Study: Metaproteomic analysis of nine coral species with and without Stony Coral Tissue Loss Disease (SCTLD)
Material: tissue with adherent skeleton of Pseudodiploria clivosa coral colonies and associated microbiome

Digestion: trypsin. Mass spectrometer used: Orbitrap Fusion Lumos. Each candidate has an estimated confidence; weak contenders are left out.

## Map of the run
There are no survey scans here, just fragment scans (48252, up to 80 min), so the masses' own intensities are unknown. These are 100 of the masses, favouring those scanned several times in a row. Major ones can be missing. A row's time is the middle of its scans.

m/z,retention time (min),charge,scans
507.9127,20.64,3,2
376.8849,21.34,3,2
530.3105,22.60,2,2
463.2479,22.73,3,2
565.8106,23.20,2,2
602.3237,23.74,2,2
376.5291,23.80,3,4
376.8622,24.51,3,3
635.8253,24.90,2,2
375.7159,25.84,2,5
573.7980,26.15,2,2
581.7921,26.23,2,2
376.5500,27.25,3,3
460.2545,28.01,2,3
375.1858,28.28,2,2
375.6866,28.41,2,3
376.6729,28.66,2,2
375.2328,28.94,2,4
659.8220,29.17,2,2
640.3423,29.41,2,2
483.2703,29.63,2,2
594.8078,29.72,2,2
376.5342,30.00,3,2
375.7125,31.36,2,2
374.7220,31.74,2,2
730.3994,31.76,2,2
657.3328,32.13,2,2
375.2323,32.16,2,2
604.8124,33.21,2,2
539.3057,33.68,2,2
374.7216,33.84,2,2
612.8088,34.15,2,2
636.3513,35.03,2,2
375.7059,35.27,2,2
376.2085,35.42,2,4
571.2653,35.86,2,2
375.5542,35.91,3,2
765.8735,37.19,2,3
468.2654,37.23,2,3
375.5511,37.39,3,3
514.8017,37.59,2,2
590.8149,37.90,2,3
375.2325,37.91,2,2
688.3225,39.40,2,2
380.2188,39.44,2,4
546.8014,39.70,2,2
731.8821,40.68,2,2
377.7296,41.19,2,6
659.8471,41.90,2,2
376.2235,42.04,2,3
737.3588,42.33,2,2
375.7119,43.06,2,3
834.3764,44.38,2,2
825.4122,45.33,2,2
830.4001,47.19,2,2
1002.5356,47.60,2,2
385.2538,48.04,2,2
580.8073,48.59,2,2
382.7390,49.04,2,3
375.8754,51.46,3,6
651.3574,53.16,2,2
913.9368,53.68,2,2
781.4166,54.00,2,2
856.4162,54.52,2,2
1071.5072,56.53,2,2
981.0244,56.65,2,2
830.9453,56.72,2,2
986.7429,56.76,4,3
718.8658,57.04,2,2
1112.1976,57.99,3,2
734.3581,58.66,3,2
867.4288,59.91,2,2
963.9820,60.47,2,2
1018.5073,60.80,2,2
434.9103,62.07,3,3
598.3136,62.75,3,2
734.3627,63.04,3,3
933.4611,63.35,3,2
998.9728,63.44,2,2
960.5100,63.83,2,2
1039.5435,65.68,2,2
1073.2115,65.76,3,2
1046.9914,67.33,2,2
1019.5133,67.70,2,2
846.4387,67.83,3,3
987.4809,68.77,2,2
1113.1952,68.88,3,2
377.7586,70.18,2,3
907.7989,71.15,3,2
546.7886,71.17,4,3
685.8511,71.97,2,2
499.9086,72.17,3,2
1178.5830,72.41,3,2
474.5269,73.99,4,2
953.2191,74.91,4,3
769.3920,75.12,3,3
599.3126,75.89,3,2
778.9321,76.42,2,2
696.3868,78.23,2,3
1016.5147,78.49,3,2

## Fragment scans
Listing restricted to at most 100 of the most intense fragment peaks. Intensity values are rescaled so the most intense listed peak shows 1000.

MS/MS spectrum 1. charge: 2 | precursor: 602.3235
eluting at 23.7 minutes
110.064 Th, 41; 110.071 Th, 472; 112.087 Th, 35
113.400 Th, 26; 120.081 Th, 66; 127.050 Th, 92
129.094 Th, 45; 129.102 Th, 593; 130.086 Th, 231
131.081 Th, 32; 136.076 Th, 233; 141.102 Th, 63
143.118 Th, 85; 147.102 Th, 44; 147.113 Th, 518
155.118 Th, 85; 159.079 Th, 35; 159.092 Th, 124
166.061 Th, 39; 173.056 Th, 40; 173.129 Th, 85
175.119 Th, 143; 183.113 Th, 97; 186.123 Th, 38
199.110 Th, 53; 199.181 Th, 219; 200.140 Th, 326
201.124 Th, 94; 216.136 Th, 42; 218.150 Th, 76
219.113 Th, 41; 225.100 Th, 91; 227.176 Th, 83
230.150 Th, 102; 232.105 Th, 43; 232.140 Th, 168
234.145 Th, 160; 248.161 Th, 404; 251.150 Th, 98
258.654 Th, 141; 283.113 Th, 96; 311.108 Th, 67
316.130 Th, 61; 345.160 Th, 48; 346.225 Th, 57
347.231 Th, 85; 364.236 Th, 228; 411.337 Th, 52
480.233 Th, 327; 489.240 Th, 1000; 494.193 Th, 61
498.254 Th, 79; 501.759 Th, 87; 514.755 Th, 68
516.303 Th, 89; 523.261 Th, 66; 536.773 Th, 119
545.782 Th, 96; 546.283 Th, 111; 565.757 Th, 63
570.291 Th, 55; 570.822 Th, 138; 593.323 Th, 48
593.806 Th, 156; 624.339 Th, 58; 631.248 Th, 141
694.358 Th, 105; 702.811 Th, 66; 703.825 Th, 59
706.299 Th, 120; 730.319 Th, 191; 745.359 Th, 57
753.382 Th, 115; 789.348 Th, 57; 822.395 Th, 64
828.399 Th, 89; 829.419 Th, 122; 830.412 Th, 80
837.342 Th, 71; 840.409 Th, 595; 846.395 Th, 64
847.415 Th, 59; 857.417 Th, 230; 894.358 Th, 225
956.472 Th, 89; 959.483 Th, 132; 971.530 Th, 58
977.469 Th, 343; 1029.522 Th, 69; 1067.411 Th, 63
Match: LLHSENYVTK, 0.99
Annotated peaks: 489.24 = y8 2+, 840.41 = y7, 129.10 = y1-H2O, 147.11 = y1, 110.07 = immonium H, 248.16 = y2, 977.47 = y8, 480.23 = y8-H2O 2+, 136.08 = immonium Y, 130.09 = y1-NH3, 857.42 = b7, 364.24 = b3, 199.18 = a2, 593.81 = prec-NH3 2+, 829.42 = a7, 536.77 = y9-H2O 2+, 753.38 = y6, 546.28 = y9 2+ isotope, 694.36 = b6, 230.15 = y2-H2O, 251.15 = internal LH, 183.11 = internal VT-H2O, 545.78 = y9 2+, 201.12 = internal VT, 225.10 = internal HS, 173.13 = internal VT-CO, 347.23 = y3, 227.18 = b2, 822.40 = y7-H2O, 494.19 = internal SENY, 624.34 = y5, 346.23 = b3-H2O, 593.32 = prec-H2O 2+

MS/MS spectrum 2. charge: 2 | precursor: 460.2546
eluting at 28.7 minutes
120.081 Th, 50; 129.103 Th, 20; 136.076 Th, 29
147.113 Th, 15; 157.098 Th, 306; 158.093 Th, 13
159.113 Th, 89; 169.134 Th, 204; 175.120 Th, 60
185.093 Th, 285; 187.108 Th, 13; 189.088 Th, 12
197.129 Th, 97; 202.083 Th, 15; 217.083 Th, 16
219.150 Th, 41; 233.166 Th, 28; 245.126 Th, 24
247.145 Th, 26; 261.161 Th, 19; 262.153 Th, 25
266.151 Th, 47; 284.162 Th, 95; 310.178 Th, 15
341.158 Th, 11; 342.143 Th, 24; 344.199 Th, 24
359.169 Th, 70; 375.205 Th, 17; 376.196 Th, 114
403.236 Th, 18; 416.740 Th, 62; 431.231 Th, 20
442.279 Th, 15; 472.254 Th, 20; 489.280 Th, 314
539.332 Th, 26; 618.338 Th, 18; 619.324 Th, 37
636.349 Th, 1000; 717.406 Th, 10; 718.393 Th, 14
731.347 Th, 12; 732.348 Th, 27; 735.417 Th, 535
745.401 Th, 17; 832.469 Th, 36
Match: SPVFINSR, 0.99
Annotated peaks: 636.35 = y5, 735.42 = y6, 489.28 = y4, 157.10 = a2, 185.09 = b2, 169.13 = internal PV-CO, 376.20 = y3, 197.13 = internal PV, 284.16 = b3, 359.17 = y3-NH3, 416.74 = y7 2+, 175.12 = y1, 120.08 = immonium F, 266.15 = b3-H2O, 219.15 = internal VF-CO, 619.32 = y5-NH3, 832.47 = y7, 233.17 = internal FI-CO, 247.15 = internal VF, 262.15 = y2, 245.13 = y2-NH3, 344.20 = internal PVF, 472.25 = y4-NH3, 431.23 = b4, 261.16 = internal FI, 618.34 = y5-H2O, 403.24 = a4, 375.21 = internal FIN, 202.08 = internal NS, 718.39 = y6-NH3, 158.09 = y1-NH3, 717.41 = y6-H2O

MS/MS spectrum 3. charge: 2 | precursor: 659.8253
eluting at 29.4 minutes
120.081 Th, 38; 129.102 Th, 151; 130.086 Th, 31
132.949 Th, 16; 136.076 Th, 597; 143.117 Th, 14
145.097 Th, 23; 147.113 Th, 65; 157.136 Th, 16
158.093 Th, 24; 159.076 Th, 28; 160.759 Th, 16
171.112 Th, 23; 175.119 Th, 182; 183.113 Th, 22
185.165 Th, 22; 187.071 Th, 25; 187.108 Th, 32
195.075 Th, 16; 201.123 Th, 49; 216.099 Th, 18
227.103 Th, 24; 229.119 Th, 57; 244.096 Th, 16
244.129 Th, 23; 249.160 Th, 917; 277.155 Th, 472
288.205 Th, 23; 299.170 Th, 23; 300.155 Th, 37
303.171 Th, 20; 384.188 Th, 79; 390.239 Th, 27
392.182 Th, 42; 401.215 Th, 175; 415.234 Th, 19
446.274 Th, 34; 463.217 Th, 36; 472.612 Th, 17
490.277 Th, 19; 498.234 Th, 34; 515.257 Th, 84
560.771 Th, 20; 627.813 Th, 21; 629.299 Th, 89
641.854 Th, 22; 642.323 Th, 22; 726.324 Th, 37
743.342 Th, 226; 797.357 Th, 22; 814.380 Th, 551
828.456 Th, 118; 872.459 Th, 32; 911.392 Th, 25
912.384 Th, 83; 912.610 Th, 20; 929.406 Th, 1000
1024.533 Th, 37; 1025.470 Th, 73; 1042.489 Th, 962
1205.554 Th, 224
Match: IYIDANNNPER, 0.99
Annotated peaks: 929.41 = y8, 1042.49 = y9, 249.16 = a2, 136.08 = immonium Y, 814.38 = y7, 277.16 = b2, 743.34 = y6, 1205.55 = y10, 175.12 = y1, 401.22 = y3, 629.30 = y5, 515.26 = y4, 912.38 = y8-NH3, 384.19 = y3-NH3, 1025.47 = y9-NH3, 229.12 = internal ID, 201.12 = internal ID-CO, 392.18 = internal YID, 300.16 = internal IDA, 463.22 = internal YIDA, 498.23 = y4-NH3, 159.08 = internal DA-CO, 390.24 = b3, 911.39 = y8-H2O, 187.07 = internal DA, 158.09 = y1-NH3, 227.10 = internal PE, 797.36 = y7-NH3

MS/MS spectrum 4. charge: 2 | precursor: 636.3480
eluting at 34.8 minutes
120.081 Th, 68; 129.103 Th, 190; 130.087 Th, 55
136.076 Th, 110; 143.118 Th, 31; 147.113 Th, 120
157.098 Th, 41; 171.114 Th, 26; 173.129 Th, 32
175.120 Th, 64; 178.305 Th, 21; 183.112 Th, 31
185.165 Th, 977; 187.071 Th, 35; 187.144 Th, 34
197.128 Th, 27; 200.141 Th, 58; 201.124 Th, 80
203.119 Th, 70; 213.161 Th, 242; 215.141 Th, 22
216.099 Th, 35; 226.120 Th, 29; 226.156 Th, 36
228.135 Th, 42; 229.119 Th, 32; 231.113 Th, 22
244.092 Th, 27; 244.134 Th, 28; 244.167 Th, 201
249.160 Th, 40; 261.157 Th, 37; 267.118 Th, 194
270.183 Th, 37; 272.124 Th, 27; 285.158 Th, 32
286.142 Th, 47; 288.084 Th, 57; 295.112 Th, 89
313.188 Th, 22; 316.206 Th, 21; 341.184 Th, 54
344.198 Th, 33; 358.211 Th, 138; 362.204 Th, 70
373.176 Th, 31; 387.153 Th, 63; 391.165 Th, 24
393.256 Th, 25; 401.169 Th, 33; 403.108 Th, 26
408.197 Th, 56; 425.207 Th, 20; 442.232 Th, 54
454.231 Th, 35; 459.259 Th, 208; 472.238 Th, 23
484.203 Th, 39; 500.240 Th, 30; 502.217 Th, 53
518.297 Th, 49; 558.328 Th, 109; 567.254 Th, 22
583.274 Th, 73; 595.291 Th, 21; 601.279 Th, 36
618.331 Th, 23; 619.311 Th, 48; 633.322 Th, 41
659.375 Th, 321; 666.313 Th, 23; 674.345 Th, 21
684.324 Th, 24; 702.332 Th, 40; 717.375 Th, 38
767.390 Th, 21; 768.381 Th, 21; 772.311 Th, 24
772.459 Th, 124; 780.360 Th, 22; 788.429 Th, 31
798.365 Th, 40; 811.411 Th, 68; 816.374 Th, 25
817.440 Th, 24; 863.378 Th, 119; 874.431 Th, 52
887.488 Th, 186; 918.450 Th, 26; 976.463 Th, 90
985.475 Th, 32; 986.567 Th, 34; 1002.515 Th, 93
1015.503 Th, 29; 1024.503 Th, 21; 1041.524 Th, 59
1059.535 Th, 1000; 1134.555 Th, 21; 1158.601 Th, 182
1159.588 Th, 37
Match: IVGDDLTVTNPK, 0.80; else LVGDDLTVTNPK, 0.20
Annotated peaks (best match): 1059.54 = y10, 185.17 = a2, 659.38 = y6, 213.16 = b2, 459.26 = y4, 244.17 = y2, 129.10 = y1-H2O, 887.49 = y8, 1158.60 = y11, 358.21 = y3, 772.46 = y7, 147.11 = y1, 558.33 = y5, 1002.52 = y9, 201.12 = internal TV, 387.15 = internal VGDD, 1041.52 = y10-H2O, 288.08 = internal GDD, 130.09 = y1-NH3, 341.18 = y3-NH3, 442.23 = y4-NH3, 157.10 = internal VG, 270.18 = b3, 226.16 = y2-H2O, 216.10 = internal TN, 187.14 = internal LT-CO, 401.17 = internal GDDL, 173.13 = internal TV-CO, 229.12 = internal DL, 183.11 = internal TV-H2O, 500.24 = b5, 272.12 = internal VGD, 197.13 = internal LT-H2O, 215.14 = internal LT

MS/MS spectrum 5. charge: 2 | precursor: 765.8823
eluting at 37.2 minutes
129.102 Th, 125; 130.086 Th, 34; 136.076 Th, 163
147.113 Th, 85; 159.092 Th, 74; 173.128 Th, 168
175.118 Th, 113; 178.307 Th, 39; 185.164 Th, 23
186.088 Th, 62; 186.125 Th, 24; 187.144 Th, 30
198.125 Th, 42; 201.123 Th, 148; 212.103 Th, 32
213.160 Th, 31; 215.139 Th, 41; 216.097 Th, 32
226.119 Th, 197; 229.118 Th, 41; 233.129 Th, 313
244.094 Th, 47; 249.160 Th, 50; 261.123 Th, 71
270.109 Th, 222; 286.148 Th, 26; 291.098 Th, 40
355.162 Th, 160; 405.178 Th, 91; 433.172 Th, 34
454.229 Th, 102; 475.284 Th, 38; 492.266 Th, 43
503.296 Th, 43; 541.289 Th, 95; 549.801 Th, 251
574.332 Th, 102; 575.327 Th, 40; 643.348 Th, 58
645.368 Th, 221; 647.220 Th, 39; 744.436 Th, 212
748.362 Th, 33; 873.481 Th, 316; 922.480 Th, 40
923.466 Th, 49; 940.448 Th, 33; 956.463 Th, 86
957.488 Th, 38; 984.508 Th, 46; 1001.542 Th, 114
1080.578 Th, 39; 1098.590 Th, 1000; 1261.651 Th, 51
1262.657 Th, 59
Match: GDPYPQEVAATVQR, 0.99
Annotated peaks: 1098.59 = y10, 873.48 = y8, 233.13 = internal PY-CO, 549.80 = y10 2+, 270.11 = b3, 645.37 = y6, 744.44 = y7, 226.12 = internal PQ, 173.13 = internal TV-CO, 136.08 = immonium Y, 355.16 = internal PQE, 201.12 = internal TV, 1001.54 = y9, 175.12 = y1, 574.33 = y5, 454.23 = internal PQEV, 541.29 = y10-NH3 2+, 405.18 = a4, 261.12 = internal PY, 1262.66 = y11 isotope, 1261.65 = y11, 984.51 = y9-NH3, 492.27 = y9-H2O 2+, 503.30 = y4, 198.13 = internal PQ-CO, 229.12 = internal EV, 1080.58 = y10-H2O, 433.17 = b4, 286.15 = y2-NH3

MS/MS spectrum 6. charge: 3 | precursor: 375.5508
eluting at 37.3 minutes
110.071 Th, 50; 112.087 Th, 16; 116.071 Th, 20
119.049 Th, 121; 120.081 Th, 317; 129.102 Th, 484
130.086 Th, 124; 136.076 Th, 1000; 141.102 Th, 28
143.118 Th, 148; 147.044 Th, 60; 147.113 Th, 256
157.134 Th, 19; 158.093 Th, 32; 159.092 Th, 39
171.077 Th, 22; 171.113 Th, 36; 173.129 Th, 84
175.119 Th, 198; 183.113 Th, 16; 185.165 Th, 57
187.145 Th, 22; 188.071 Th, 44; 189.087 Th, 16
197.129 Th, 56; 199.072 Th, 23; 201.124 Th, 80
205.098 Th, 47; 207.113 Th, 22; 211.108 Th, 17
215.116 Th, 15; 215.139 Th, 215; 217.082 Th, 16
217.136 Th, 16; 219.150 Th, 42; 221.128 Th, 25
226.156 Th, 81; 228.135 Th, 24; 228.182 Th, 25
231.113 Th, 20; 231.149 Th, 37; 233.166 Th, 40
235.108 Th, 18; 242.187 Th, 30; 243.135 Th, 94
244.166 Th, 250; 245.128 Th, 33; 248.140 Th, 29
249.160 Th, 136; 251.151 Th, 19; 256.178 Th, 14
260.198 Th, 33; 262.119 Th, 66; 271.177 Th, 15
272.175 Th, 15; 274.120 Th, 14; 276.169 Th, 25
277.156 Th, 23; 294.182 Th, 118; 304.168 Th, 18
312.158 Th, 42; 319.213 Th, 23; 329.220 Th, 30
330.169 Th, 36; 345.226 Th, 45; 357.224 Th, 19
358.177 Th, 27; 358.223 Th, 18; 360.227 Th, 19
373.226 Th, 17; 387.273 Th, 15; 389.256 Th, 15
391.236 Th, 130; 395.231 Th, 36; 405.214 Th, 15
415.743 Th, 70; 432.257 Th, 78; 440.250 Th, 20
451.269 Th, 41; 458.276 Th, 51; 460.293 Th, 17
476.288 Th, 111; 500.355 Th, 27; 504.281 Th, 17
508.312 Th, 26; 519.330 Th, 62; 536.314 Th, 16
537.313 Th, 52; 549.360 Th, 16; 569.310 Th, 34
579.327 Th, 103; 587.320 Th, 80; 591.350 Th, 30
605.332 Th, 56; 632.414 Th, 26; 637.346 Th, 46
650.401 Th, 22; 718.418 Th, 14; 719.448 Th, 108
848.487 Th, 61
Match: YLESIKFPK, 0.99
Annotated peaks: 136.08 = immonium Y, 129.10 = y1-H2O, 120.08 = immonium F, 147.11 = y1, 244.17 = y2, 249.16 = a2, 391.24 = y3, 130.09 = y1-NH3, 476.29 = internal SIKF, 719.45 = y6, 226.16 = y2-H2O, 415.74 = y7-H2O 2+, 519.33 = y4, 848.49 = y7, 312.16 = internal LES-H2O, 330.17 = internal LES, 329.22 = internal SIK, 632.41 = y5, 277.16 = b2, 360.23 = y6 2+, 373.23 = y3-H2O, 389.26 = internal IKF

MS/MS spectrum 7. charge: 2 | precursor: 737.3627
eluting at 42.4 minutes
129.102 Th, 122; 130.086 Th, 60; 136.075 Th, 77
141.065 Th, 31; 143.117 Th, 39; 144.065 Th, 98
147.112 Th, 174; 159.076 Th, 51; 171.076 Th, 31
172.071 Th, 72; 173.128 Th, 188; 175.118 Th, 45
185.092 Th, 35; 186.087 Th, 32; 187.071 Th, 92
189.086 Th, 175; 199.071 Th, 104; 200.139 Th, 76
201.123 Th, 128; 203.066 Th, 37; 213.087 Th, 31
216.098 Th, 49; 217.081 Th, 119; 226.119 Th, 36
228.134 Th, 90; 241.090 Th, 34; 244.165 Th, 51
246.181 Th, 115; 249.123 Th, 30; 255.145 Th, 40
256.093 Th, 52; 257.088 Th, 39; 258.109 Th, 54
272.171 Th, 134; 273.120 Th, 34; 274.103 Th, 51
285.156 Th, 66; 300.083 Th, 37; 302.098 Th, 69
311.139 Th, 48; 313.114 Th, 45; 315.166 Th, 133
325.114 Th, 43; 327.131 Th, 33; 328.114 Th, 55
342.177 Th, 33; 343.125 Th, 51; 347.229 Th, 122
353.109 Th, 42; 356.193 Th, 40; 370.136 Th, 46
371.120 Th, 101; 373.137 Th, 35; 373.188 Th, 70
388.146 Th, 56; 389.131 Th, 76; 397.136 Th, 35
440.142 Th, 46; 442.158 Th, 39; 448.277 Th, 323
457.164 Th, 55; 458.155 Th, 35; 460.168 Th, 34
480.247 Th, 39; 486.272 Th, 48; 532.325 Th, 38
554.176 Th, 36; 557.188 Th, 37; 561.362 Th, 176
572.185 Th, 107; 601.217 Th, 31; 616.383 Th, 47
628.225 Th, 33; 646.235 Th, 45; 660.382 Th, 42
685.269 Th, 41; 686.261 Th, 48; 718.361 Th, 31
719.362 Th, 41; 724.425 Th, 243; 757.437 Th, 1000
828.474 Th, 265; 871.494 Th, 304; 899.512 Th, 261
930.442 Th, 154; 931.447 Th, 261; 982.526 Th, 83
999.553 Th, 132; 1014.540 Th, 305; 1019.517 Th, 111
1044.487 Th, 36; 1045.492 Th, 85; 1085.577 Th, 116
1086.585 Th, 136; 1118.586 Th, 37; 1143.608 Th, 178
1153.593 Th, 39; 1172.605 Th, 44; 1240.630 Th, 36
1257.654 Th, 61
Match: DTNGSQFYITTVK, 0.90
Annotated peaks: 448.28 = y4, 871.49 = y7, 724.43 = y6, 1143.61 = y10, 561.36 = y5, 189.09 = a2, 147.11 = y1, 1086.59 = y9, 999.55 = y8, 129.10 = y1-H2O, 347.23 = y3, 217.08 = b2, 246.18 = y2, 199.07 = b2-H2O, 371.12 = b4-NH3, 982.53 = y8-NH3, 136.08 = immonium Y, 1257.65 = y11, 130.09 = y1-NH3, 388.15 = b4, 457.16 = b5-H2O, 370.14 = b4-H2O, 313.11 = b3-H2O, 1240.63 = y11-NH3, 458.16 = b5-NH3, 273.12 = internal TNG

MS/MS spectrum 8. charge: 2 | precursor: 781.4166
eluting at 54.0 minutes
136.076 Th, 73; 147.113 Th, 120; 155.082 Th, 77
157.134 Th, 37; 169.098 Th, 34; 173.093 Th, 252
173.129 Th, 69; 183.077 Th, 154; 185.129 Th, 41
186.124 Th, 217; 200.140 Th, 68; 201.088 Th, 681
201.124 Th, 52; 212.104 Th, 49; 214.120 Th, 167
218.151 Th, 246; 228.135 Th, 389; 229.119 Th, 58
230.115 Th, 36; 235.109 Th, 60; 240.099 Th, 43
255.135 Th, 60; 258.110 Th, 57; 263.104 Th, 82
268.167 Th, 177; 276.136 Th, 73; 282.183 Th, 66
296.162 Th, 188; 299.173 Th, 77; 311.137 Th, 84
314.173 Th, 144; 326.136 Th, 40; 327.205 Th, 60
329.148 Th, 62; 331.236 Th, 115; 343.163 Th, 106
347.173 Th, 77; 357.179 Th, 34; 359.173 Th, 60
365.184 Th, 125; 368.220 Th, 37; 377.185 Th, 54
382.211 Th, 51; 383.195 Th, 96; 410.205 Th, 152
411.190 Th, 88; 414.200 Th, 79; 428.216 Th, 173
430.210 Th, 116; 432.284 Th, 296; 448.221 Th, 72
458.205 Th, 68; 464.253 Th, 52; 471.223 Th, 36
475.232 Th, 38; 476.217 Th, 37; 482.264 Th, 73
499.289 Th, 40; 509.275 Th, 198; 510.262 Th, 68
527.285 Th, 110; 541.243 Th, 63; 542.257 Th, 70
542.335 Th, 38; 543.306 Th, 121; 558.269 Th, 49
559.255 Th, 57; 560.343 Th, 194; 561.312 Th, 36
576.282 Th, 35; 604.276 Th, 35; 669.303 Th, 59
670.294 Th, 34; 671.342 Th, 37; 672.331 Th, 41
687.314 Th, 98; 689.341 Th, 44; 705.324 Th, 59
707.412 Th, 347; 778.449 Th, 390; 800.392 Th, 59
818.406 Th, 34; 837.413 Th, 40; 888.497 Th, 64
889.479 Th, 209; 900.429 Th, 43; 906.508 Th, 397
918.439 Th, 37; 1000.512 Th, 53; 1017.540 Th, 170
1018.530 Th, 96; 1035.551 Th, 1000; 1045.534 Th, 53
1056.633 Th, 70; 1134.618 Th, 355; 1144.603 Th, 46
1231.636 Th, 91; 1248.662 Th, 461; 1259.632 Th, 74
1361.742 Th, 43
Match: EAINVEQAFQTIAK, 0.99
Annotated peaks: 1035.55 = y9, 201.09 = b2, 1248.66 = y11, 906.51 = y8, 778.45 = y7, 228.14 = internal IN, 1134.62 = y10, 707.41 = y6, 432.28 = y4, 173.09 = a2, 218.15 = y2, 186.12 = internal NV-CO, 889.48 = y8-NH3, 509.28 = b5-H2O, 560.34 = y5, 296.16 = b3-H2O, 428.22 = b4, 1017.54 = y9-H2O, 214.12 = internal NV, 183.08 = b2-H2O, 410.21 = b4-H2O, 314.17 = b3, 147.11 = y1, 331.24 = y3, 527.29 = b5, 343.16 = internal NVE, 1018.53 = y9-NH3, 1231.64 = y11-NH3, 411.19 = b4-NH3, 311.14 = internal EQA-H2O, 347.17 = internal QAF, 299.17 = internal AIN, 276.14 = internal FQ, 448.22 = internal AFQT, 510.26 = b5-NH3, 200.14 = y2-H2O, 888.50 = y8-H2O, 329.15 = internal EQA, 359.17 = internal FQT-H2O, 327.21 = internal INV, 229.12 = internal VE, 258.11 = internal EQ, 377.19 = internal FQT, 201.12 = y2-NH3, 212.10 = internal QT-H2O, 240.10 = internal EQ-H2O, 1361.74 = y12, 185.13 = internal AI, 837.41 = b8-H2O, 499.29 = a5, 475.23 = internal QAFQ, 542.34 = y5-H2O, 476.22 = internal EQAF, 157.13 = internal AI-CO, 230.12 = internal QT, 471.22 = internal NVEQ, 357.18 = internal VEQ

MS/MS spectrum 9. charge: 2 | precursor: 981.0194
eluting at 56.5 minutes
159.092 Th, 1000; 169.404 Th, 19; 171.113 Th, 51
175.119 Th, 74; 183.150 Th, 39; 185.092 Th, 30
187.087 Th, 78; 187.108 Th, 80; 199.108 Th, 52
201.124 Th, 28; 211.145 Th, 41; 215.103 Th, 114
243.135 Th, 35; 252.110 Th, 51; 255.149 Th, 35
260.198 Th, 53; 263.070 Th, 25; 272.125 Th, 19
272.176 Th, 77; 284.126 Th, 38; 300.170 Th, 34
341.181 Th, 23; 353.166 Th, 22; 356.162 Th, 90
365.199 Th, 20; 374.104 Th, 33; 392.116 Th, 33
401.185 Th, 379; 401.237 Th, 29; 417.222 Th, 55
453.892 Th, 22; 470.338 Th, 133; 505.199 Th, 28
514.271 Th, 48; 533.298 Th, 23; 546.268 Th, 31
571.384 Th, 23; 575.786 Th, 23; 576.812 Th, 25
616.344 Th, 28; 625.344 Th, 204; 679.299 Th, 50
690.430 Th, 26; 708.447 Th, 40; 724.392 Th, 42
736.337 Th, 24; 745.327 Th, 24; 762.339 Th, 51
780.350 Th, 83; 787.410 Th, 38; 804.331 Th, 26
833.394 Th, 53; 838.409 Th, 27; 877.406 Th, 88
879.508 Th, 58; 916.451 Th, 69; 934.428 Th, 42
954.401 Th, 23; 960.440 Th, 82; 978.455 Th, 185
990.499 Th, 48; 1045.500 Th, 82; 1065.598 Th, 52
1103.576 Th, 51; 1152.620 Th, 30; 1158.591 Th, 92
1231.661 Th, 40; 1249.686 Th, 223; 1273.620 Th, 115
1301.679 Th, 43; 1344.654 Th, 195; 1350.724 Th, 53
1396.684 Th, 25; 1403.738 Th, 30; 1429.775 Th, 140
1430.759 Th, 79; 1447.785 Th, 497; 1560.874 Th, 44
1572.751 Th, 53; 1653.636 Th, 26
Match: DVWLPTPSWGNHTPILK, 0.99
Annotated peaks: 159.09 = immonium W, 1447.79 = y13, 401.19 = b3, 1249.69 = y11, 625.34 = y11 2+, 1429.78 = y13-H2O, 470.34 = y4, 215.10 = b2, 187.11 = a2, 1430.76 = y13-NH3, 272.18 = internal WL-CO, 879.51 = y8, 1350.72 = y12, 260.20 = y2, 1065.60 = y9, 199.11 = internal PT, 171.11 = internal PT-CO, 252.11 = internal NH, 679.30 = internal PSWGNH, 514.27 = b4, 1560.87 = y14, 724.39 = y13 2+, 211.15 = internal LP, 1231.66 = y11-H2O, 708.45 = y6, 183.15 = internal LP-CO, 300.17 = internal WL, 1152.62 = y10, 185.09 = internal PS, 616.34 = y11-H2O 2+, 690.43 = y6-H2O, 576.81 = y10 2+, 571.38 = y5, 533.30 = y9 2+

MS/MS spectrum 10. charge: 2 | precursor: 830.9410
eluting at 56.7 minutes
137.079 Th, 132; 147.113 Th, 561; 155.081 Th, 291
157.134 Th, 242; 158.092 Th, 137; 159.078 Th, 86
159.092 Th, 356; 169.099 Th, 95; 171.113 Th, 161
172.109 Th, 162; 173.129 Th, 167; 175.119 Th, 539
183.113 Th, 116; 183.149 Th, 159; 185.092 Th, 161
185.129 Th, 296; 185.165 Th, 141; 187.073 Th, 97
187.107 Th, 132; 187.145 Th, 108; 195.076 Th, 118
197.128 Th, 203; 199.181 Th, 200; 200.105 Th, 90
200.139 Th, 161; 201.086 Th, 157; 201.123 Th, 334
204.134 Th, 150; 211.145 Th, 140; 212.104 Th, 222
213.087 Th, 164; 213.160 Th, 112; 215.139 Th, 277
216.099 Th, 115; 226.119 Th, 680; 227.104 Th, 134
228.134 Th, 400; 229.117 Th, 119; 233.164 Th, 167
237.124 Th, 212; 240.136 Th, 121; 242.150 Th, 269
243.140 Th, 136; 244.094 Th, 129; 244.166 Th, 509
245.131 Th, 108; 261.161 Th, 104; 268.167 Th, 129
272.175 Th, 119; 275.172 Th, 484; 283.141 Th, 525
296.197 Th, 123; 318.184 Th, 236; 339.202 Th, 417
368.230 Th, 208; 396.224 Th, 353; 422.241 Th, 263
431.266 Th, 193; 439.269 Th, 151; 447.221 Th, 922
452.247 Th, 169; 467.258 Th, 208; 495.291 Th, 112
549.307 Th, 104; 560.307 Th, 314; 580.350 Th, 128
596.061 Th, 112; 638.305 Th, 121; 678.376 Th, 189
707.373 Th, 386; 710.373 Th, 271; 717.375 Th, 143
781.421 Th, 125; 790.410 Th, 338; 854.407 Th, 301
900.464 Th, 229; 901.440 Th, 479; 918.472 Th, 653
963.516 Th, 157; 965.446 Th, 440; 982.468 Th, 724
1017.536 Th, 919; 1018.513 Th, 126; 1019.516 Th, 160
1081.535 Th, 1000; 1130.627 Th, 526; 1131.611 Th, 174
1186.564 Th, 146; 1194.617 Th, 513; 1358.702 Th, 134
Match: LAGPQLVQM[+15.9949]FIGDGAK, 0.99
Annotated peaks: 1081.54 = y10, 447.22 = y5, 1017.54 = y10-CH4SO, 982.47 = y9, 226.12 = internal AGP, 918.47 = y9-CH4SO, 147.11 = y1, 1130.63 = y11-CH4SO, 283.14 = internal GPQ, 1194.62 = y11, 275.17 = y3, 965.45 = y9-NH3, 339.20 = b4, 707.37 = y7, 396.22 = internal GPQL, 790.41 = y8-CH4SO, 201.12 = y2-NH3, 560.31 = y6, 854.41 = y8, 185.13 = b2, 710.37 = y13 2+, 242.15 = b3, 157.13 = a2, 318.18 = internal FIG, 467.26 = b5, 200.14 = y2-H2O, 439.27 = a5, 244.09 = internal DGA, 580.35 = b6

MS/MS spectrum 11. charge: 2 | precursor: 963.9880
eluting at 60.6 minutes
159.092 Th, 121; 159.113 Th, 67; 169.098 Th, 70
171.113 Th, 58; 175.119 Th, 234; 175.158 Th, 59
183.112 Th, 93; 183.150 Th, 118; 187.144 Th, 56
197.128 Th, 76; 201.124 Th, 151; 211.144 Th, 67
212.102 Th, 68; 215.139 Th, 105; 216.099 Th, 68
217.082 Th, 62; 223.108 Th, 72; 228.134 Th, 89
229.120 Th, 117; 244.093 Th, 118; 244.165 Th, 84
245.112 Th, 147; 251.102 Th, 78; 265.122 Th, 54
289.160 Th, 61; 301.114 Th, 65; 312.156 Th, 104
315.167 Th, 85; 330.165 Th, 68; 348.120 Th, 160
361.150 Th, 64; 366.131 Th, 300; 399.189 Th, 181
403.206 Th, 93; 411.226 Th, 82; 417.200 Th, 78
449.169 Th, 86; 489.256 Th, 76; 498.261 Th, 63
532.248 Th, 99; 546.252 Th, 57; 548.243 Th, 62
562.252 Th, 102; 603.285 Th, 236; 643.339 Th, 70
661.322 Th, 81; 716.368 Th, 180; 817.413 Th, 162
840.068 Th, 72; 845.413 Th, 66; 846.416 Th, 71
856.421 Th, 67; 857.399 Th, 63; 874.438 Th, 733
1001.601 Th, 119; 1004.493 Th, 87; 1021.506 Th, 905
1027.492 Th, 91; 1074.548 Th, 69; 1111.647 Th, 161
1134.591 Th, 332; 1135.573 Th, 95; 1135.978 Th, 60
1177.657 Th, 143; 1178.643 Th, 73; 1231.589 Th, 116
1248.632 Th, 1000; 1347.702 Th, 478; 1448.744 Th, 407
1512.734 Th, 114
Match: YSDLTVNLFGTLAENNR, 0.99
Annotated peaks: 1248.63 = y11, 1021.51 = y9, 874.44 = y8, 1347.70 = y12, 1448.74 = y13, 1134.59 = y10, 366.13 = b3, 603.29 = y5, 175.12 = y1, 716.37 = y6, 817.41 = y7, 348.12 = b3-H2O, 201.12 = internal TV, 244.09 = internal EN, 229.12 = internal DL, 215.14 = internal LT, 312.16 = internal DLT-H2O, 562.25 = b5-H2O, 532.25 = y4, 183.11 = internal TV-H2O, 403.21 = y3, 228.13 = internal NL, 315.17 = internal TVN, 661.32 = b6-H2O, 417.20 = internal SDLT, 251.10 = b2, 197.13 = internal LT-H2O, 223.11 = a2, 330.17 = internal DLT, 216.10 = internal EN-CO, 856.42 = y8-H2O, 289.16 = y2, 187.14 = internal LT-CO

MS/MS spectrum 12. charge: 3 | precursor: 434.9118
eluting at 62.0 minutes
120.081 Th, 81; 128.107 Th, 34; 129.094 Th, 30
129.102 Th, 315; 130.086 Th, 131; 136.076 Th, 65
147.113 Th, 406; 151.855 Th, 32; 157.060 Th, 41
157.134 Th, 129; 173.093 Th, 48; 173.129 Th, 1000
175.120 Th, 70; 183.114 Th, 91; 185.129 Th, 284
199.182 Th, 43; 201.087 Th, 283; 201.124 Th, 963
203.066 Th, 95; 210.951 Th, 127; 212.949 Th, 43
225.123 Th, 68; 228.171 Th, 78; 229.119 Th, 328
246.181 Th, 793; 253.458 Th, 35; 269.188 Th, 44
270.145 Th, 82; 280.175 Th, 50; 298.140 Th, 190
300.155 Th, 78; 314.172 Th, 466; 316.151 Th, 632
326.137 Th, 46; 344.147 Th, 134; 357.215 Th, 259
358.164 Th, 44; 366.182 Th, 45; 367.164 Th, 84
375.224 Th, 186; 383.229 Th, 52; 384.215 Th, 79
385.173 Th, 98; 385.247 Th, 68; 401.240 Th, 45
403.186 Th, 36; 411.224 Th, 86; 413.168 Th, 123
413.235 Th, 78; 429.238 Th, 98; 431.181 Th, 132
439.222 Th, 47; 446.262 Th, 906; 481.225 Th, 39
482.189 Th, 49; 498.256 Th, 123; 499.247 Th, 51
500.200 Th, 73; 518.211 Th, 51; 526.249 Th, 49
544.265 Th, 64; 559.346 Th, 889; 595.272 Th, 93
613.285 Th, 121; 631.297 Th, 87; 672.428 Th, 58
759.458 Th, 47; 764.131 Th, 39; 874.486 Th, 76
Match: SLDLDSIIAEVK, 0.99
Annotated peaks: 173.13 = a2, 201.12 = b2, 446.26 = y4, 559.35 = y5, 246.18 = y2, 316.15 = b3, 314.17 = internal IAE, 147.11 = y1, 229.12 = internal LD, 129.10 = y1-H2O, 185.13 = internal IA, 201.09 = internal AE, 357.22 = y3-H2O, 298.14 = b3-H2O, 375.22 = y3, 344.15 = internal DLD, 431.18 = internal DLDS, 130.09 = y1-NH3, 157.13 = internal IA-CO, 613.29 = b6-H2O, 429.24 = b4, 203.07 = internal DS, 183.11 = b2-H2O, 631.30 = b6, 411.22 = b4-H2O, 228.17 = y2-H2O, 300.16 = internal AEV, 874.49 = y8, 385.25 = internal SIIA, 544.27 = b5, 672.43 = y6, 280.18 = y5 2+, 526.25 = b5-H2O, 173.09 = internal AE-CO, 759.46 = y7, 401.24 = a4

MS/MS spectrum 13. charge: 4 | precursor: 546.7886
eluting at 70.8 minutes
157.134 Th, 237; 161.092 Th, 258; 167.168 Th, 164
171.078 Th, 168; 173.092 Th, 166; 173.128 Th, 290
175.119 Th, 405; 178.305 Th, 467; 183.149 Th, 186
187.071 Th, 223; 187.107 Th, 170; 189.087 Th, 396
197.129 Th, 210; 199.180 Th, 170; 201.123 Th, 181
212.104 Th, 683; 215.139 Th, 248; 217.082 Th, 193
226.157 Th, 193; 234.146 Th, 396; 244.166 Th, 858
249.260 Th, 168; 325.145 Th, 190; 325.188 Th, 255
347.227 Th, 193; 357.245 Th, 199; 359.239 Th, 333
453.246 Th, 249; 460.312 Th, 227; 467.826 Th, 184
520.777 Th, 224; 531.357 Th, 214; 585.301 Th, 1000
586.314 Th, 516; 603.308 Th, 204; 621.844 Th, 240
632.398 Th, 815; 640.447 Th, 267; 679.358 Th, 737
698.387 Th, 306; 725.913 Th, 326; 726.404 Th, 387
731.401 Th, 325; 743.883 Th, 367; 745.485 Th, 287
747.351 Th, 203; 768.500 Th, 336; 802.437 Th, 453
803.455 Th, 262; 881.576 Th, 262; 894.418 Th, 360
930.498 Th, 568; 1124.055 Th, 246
Match: NKLNDLEDALQQAKEDLAR, 0.99
Annotated peaks: 585.30 = b5, 679.36 = y12 2+, 930.50 = y8, 586.31 = y10 2+, 802.44 = y7, 175.12 = y1, 743.88 = y13 2+, 359.24 = y3, 731.40 = y6, 698.39 = b6, 453.25 = y12 3+, 621.84 = y11 2+, 520.78 = y9-H2O 2+, 603.31 = y5

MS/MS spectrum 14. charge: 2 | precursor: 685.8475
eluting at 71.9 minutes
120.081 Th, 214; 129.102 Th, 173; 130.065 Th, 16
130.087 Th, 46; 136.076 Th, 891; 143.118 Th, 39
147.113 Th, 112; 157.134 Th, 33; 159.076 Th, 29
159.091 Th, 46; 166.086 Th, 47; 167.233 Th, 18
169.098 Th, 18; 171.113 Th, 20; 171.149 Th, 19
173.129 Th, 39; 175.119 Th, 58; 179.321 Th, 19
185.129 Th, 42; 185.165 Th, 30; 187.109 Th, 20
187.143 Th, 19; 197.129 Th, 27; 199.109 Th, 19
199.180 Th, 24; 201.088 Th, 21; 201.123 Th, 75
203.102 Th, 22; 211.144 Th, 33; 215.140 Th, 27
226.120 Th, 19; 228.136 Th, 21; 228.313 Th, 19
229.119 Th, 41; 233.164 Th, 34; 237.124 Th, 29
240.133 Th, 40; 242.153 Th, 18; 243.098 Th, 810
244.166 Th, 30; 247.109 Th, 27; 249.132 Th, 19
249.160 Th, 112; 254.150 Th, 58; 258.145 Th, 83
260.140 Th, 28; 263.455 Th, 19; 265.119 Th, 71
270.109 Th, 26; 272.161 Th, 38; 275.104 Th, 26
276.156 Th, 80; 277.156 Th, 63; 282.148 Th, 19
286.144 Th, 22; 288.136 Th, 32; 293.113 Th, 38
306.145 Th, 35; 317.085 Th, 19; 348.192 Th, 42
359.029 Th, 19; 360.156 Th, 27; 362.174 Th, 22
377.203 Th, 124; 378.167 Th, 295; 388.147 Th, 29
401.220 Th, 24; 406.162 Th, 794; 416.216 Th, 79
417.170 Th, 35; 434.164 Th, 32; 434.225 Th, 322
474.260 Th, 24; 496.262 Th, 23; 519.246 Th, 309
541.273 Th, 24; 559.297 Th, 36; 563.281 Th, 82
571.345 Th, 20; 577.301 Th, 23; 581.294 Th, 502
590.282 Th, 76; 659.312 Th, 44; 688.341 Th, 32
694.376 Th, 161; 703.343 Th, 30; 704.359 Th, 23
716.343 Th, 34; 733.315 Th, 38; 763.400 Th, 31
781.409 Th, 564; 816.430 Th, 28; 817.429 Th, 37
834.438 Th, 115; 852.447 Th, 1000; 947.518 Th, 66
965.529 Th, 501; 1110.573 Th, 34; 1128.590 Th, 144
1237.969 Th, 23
Match: [+42.0106]-AEYLASIFGTEK, 0.99
Annotated peaks: 852.45 = y8, 136.08 = immonium Y, 243.10 = b2, 406.16 = b3, 781.41 = y7, 581.29 = y5, 965.53 = y9, 434.23 = y4, 519.25 = b4, 378.17 = a3, 120.08 = immonium F, 129.10 = y1-H2O, 694.38 = y6, 1128.59 = y10, 377.20 = y3, 834.44 = y8-H2O, 249.16 = internal YL-CO, 147.11 = y1, 258.15 = y2-H2O, 563.28 = y5-H2O, 276.16 = y2, 416.22 = y4-H2O, 590.28 = b5, 201.12 = internal SI, 265.12 = internal EY-CO, 947.52 = y9-H2O, 277.16 = internal YL, 254.15 = internal LAS-H2O, 130.09 = y1-NH3, 185.13 = internal LA, 348.19 = internal YLA, 173.13 = internal SI-CO, 272.16 = internal LAS, 293.11 = internal EY, 306.15 = internal FGT, 1110.57 = y10-H2O, 157.13 = internal LA-CO, 288.14 = internal FGT-H2O, 763.40 = y7-H2O, 159.08 = internal AS, 388.15 = b3-H2O, 275.10 = internal EY-H2O, 474.26 = y9-H2O 2+

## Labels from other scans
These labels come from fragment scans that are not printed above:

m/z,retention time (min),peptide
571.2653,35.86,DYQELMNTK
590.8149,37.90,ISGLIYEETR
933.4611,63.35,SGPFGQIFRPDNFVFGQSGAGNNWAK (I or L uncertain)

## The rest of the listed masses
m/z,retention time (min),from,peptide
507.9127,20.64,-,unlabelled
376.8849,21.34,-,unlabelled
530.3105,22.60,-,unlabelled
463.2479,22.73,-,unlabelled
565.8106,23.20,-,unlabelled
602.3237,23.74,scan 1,LLHSENYVTK
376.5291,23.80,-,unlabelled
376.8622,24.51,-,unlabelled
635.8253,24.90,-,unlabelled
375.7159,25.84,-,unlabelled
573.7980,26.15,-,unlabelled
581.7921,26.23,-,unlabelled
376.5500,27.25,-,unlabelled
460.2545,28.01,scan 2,SPVFINSR
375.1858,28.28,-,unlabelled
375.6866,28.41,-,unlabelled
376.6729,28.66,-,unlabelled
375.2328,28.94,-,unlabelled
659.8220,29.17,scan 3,IYIDANNNPER
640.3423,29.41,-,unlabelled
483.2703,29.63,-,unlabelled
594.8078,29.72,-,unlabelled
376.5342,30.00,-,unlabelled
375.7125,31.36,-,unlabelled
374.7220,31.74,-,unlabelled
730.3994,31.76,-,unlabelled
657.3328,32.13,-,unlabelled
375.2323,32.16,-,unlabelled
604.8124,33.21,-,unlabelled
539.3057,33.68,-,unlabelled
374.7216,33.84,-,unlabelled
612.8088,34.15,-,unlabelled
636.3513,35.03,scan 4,IVGDDLTVTNPK (I or L uncertain)
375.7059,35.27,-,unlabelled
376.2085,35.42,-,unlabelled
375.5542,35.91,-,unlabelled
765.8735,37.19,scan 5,GDPYPQEVAATVQR
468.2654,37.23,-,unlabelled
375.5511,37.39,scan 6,YLESIKFPK
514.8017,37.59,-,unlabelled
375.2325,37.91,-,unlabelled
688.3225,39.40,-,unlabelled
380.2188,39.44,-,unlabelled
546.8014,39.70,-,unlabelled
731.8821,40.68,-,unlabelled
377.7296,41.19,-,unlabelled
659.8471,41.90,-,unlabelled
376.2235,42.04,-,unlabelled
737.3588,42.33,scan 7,DTNGSQFYITTVK
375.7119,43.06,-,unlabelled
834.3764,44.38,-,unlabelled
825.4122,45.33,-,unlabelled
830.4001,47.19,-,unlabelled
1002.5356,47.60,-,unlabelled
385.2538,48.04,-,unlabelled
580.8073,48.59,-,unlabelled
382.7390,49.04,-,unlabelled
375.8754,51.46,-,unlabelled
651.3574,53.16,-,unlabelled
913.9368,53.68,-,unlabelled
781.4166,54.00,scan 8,EAINVEQAFQTIAK
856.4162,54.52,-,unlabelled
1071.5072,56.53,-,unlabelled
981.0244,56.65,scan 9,DVWLPTPSWGNHTPILK
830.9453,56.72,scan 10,LAGPQLVQM[+15.9949]FIGDGAK
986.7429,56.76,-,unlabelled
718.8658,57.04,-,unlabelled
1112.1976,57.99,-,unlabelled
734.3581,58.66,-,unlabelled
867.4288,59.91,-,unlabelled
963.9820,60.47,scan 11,YSDLTVNLFGTLAENNR
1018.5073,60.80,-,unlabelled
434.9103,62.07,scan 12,SLDLDSIIAEVK
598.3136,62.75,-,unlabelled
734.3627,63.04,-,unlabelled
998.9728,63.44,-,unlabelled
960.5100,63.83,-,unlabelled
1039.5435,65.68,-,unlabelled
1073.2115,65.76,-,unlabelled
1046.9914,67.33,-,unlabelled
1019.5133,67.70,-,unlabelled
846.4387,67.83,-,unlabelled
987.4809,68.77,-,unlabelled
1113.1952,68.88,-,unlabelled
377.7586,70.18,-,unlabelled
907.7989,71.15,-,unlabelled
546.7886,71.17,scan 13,NKLNDLEDALQQAKEDLAR
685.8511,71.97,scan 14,[+42.0106]-AEYLASIFGTEK
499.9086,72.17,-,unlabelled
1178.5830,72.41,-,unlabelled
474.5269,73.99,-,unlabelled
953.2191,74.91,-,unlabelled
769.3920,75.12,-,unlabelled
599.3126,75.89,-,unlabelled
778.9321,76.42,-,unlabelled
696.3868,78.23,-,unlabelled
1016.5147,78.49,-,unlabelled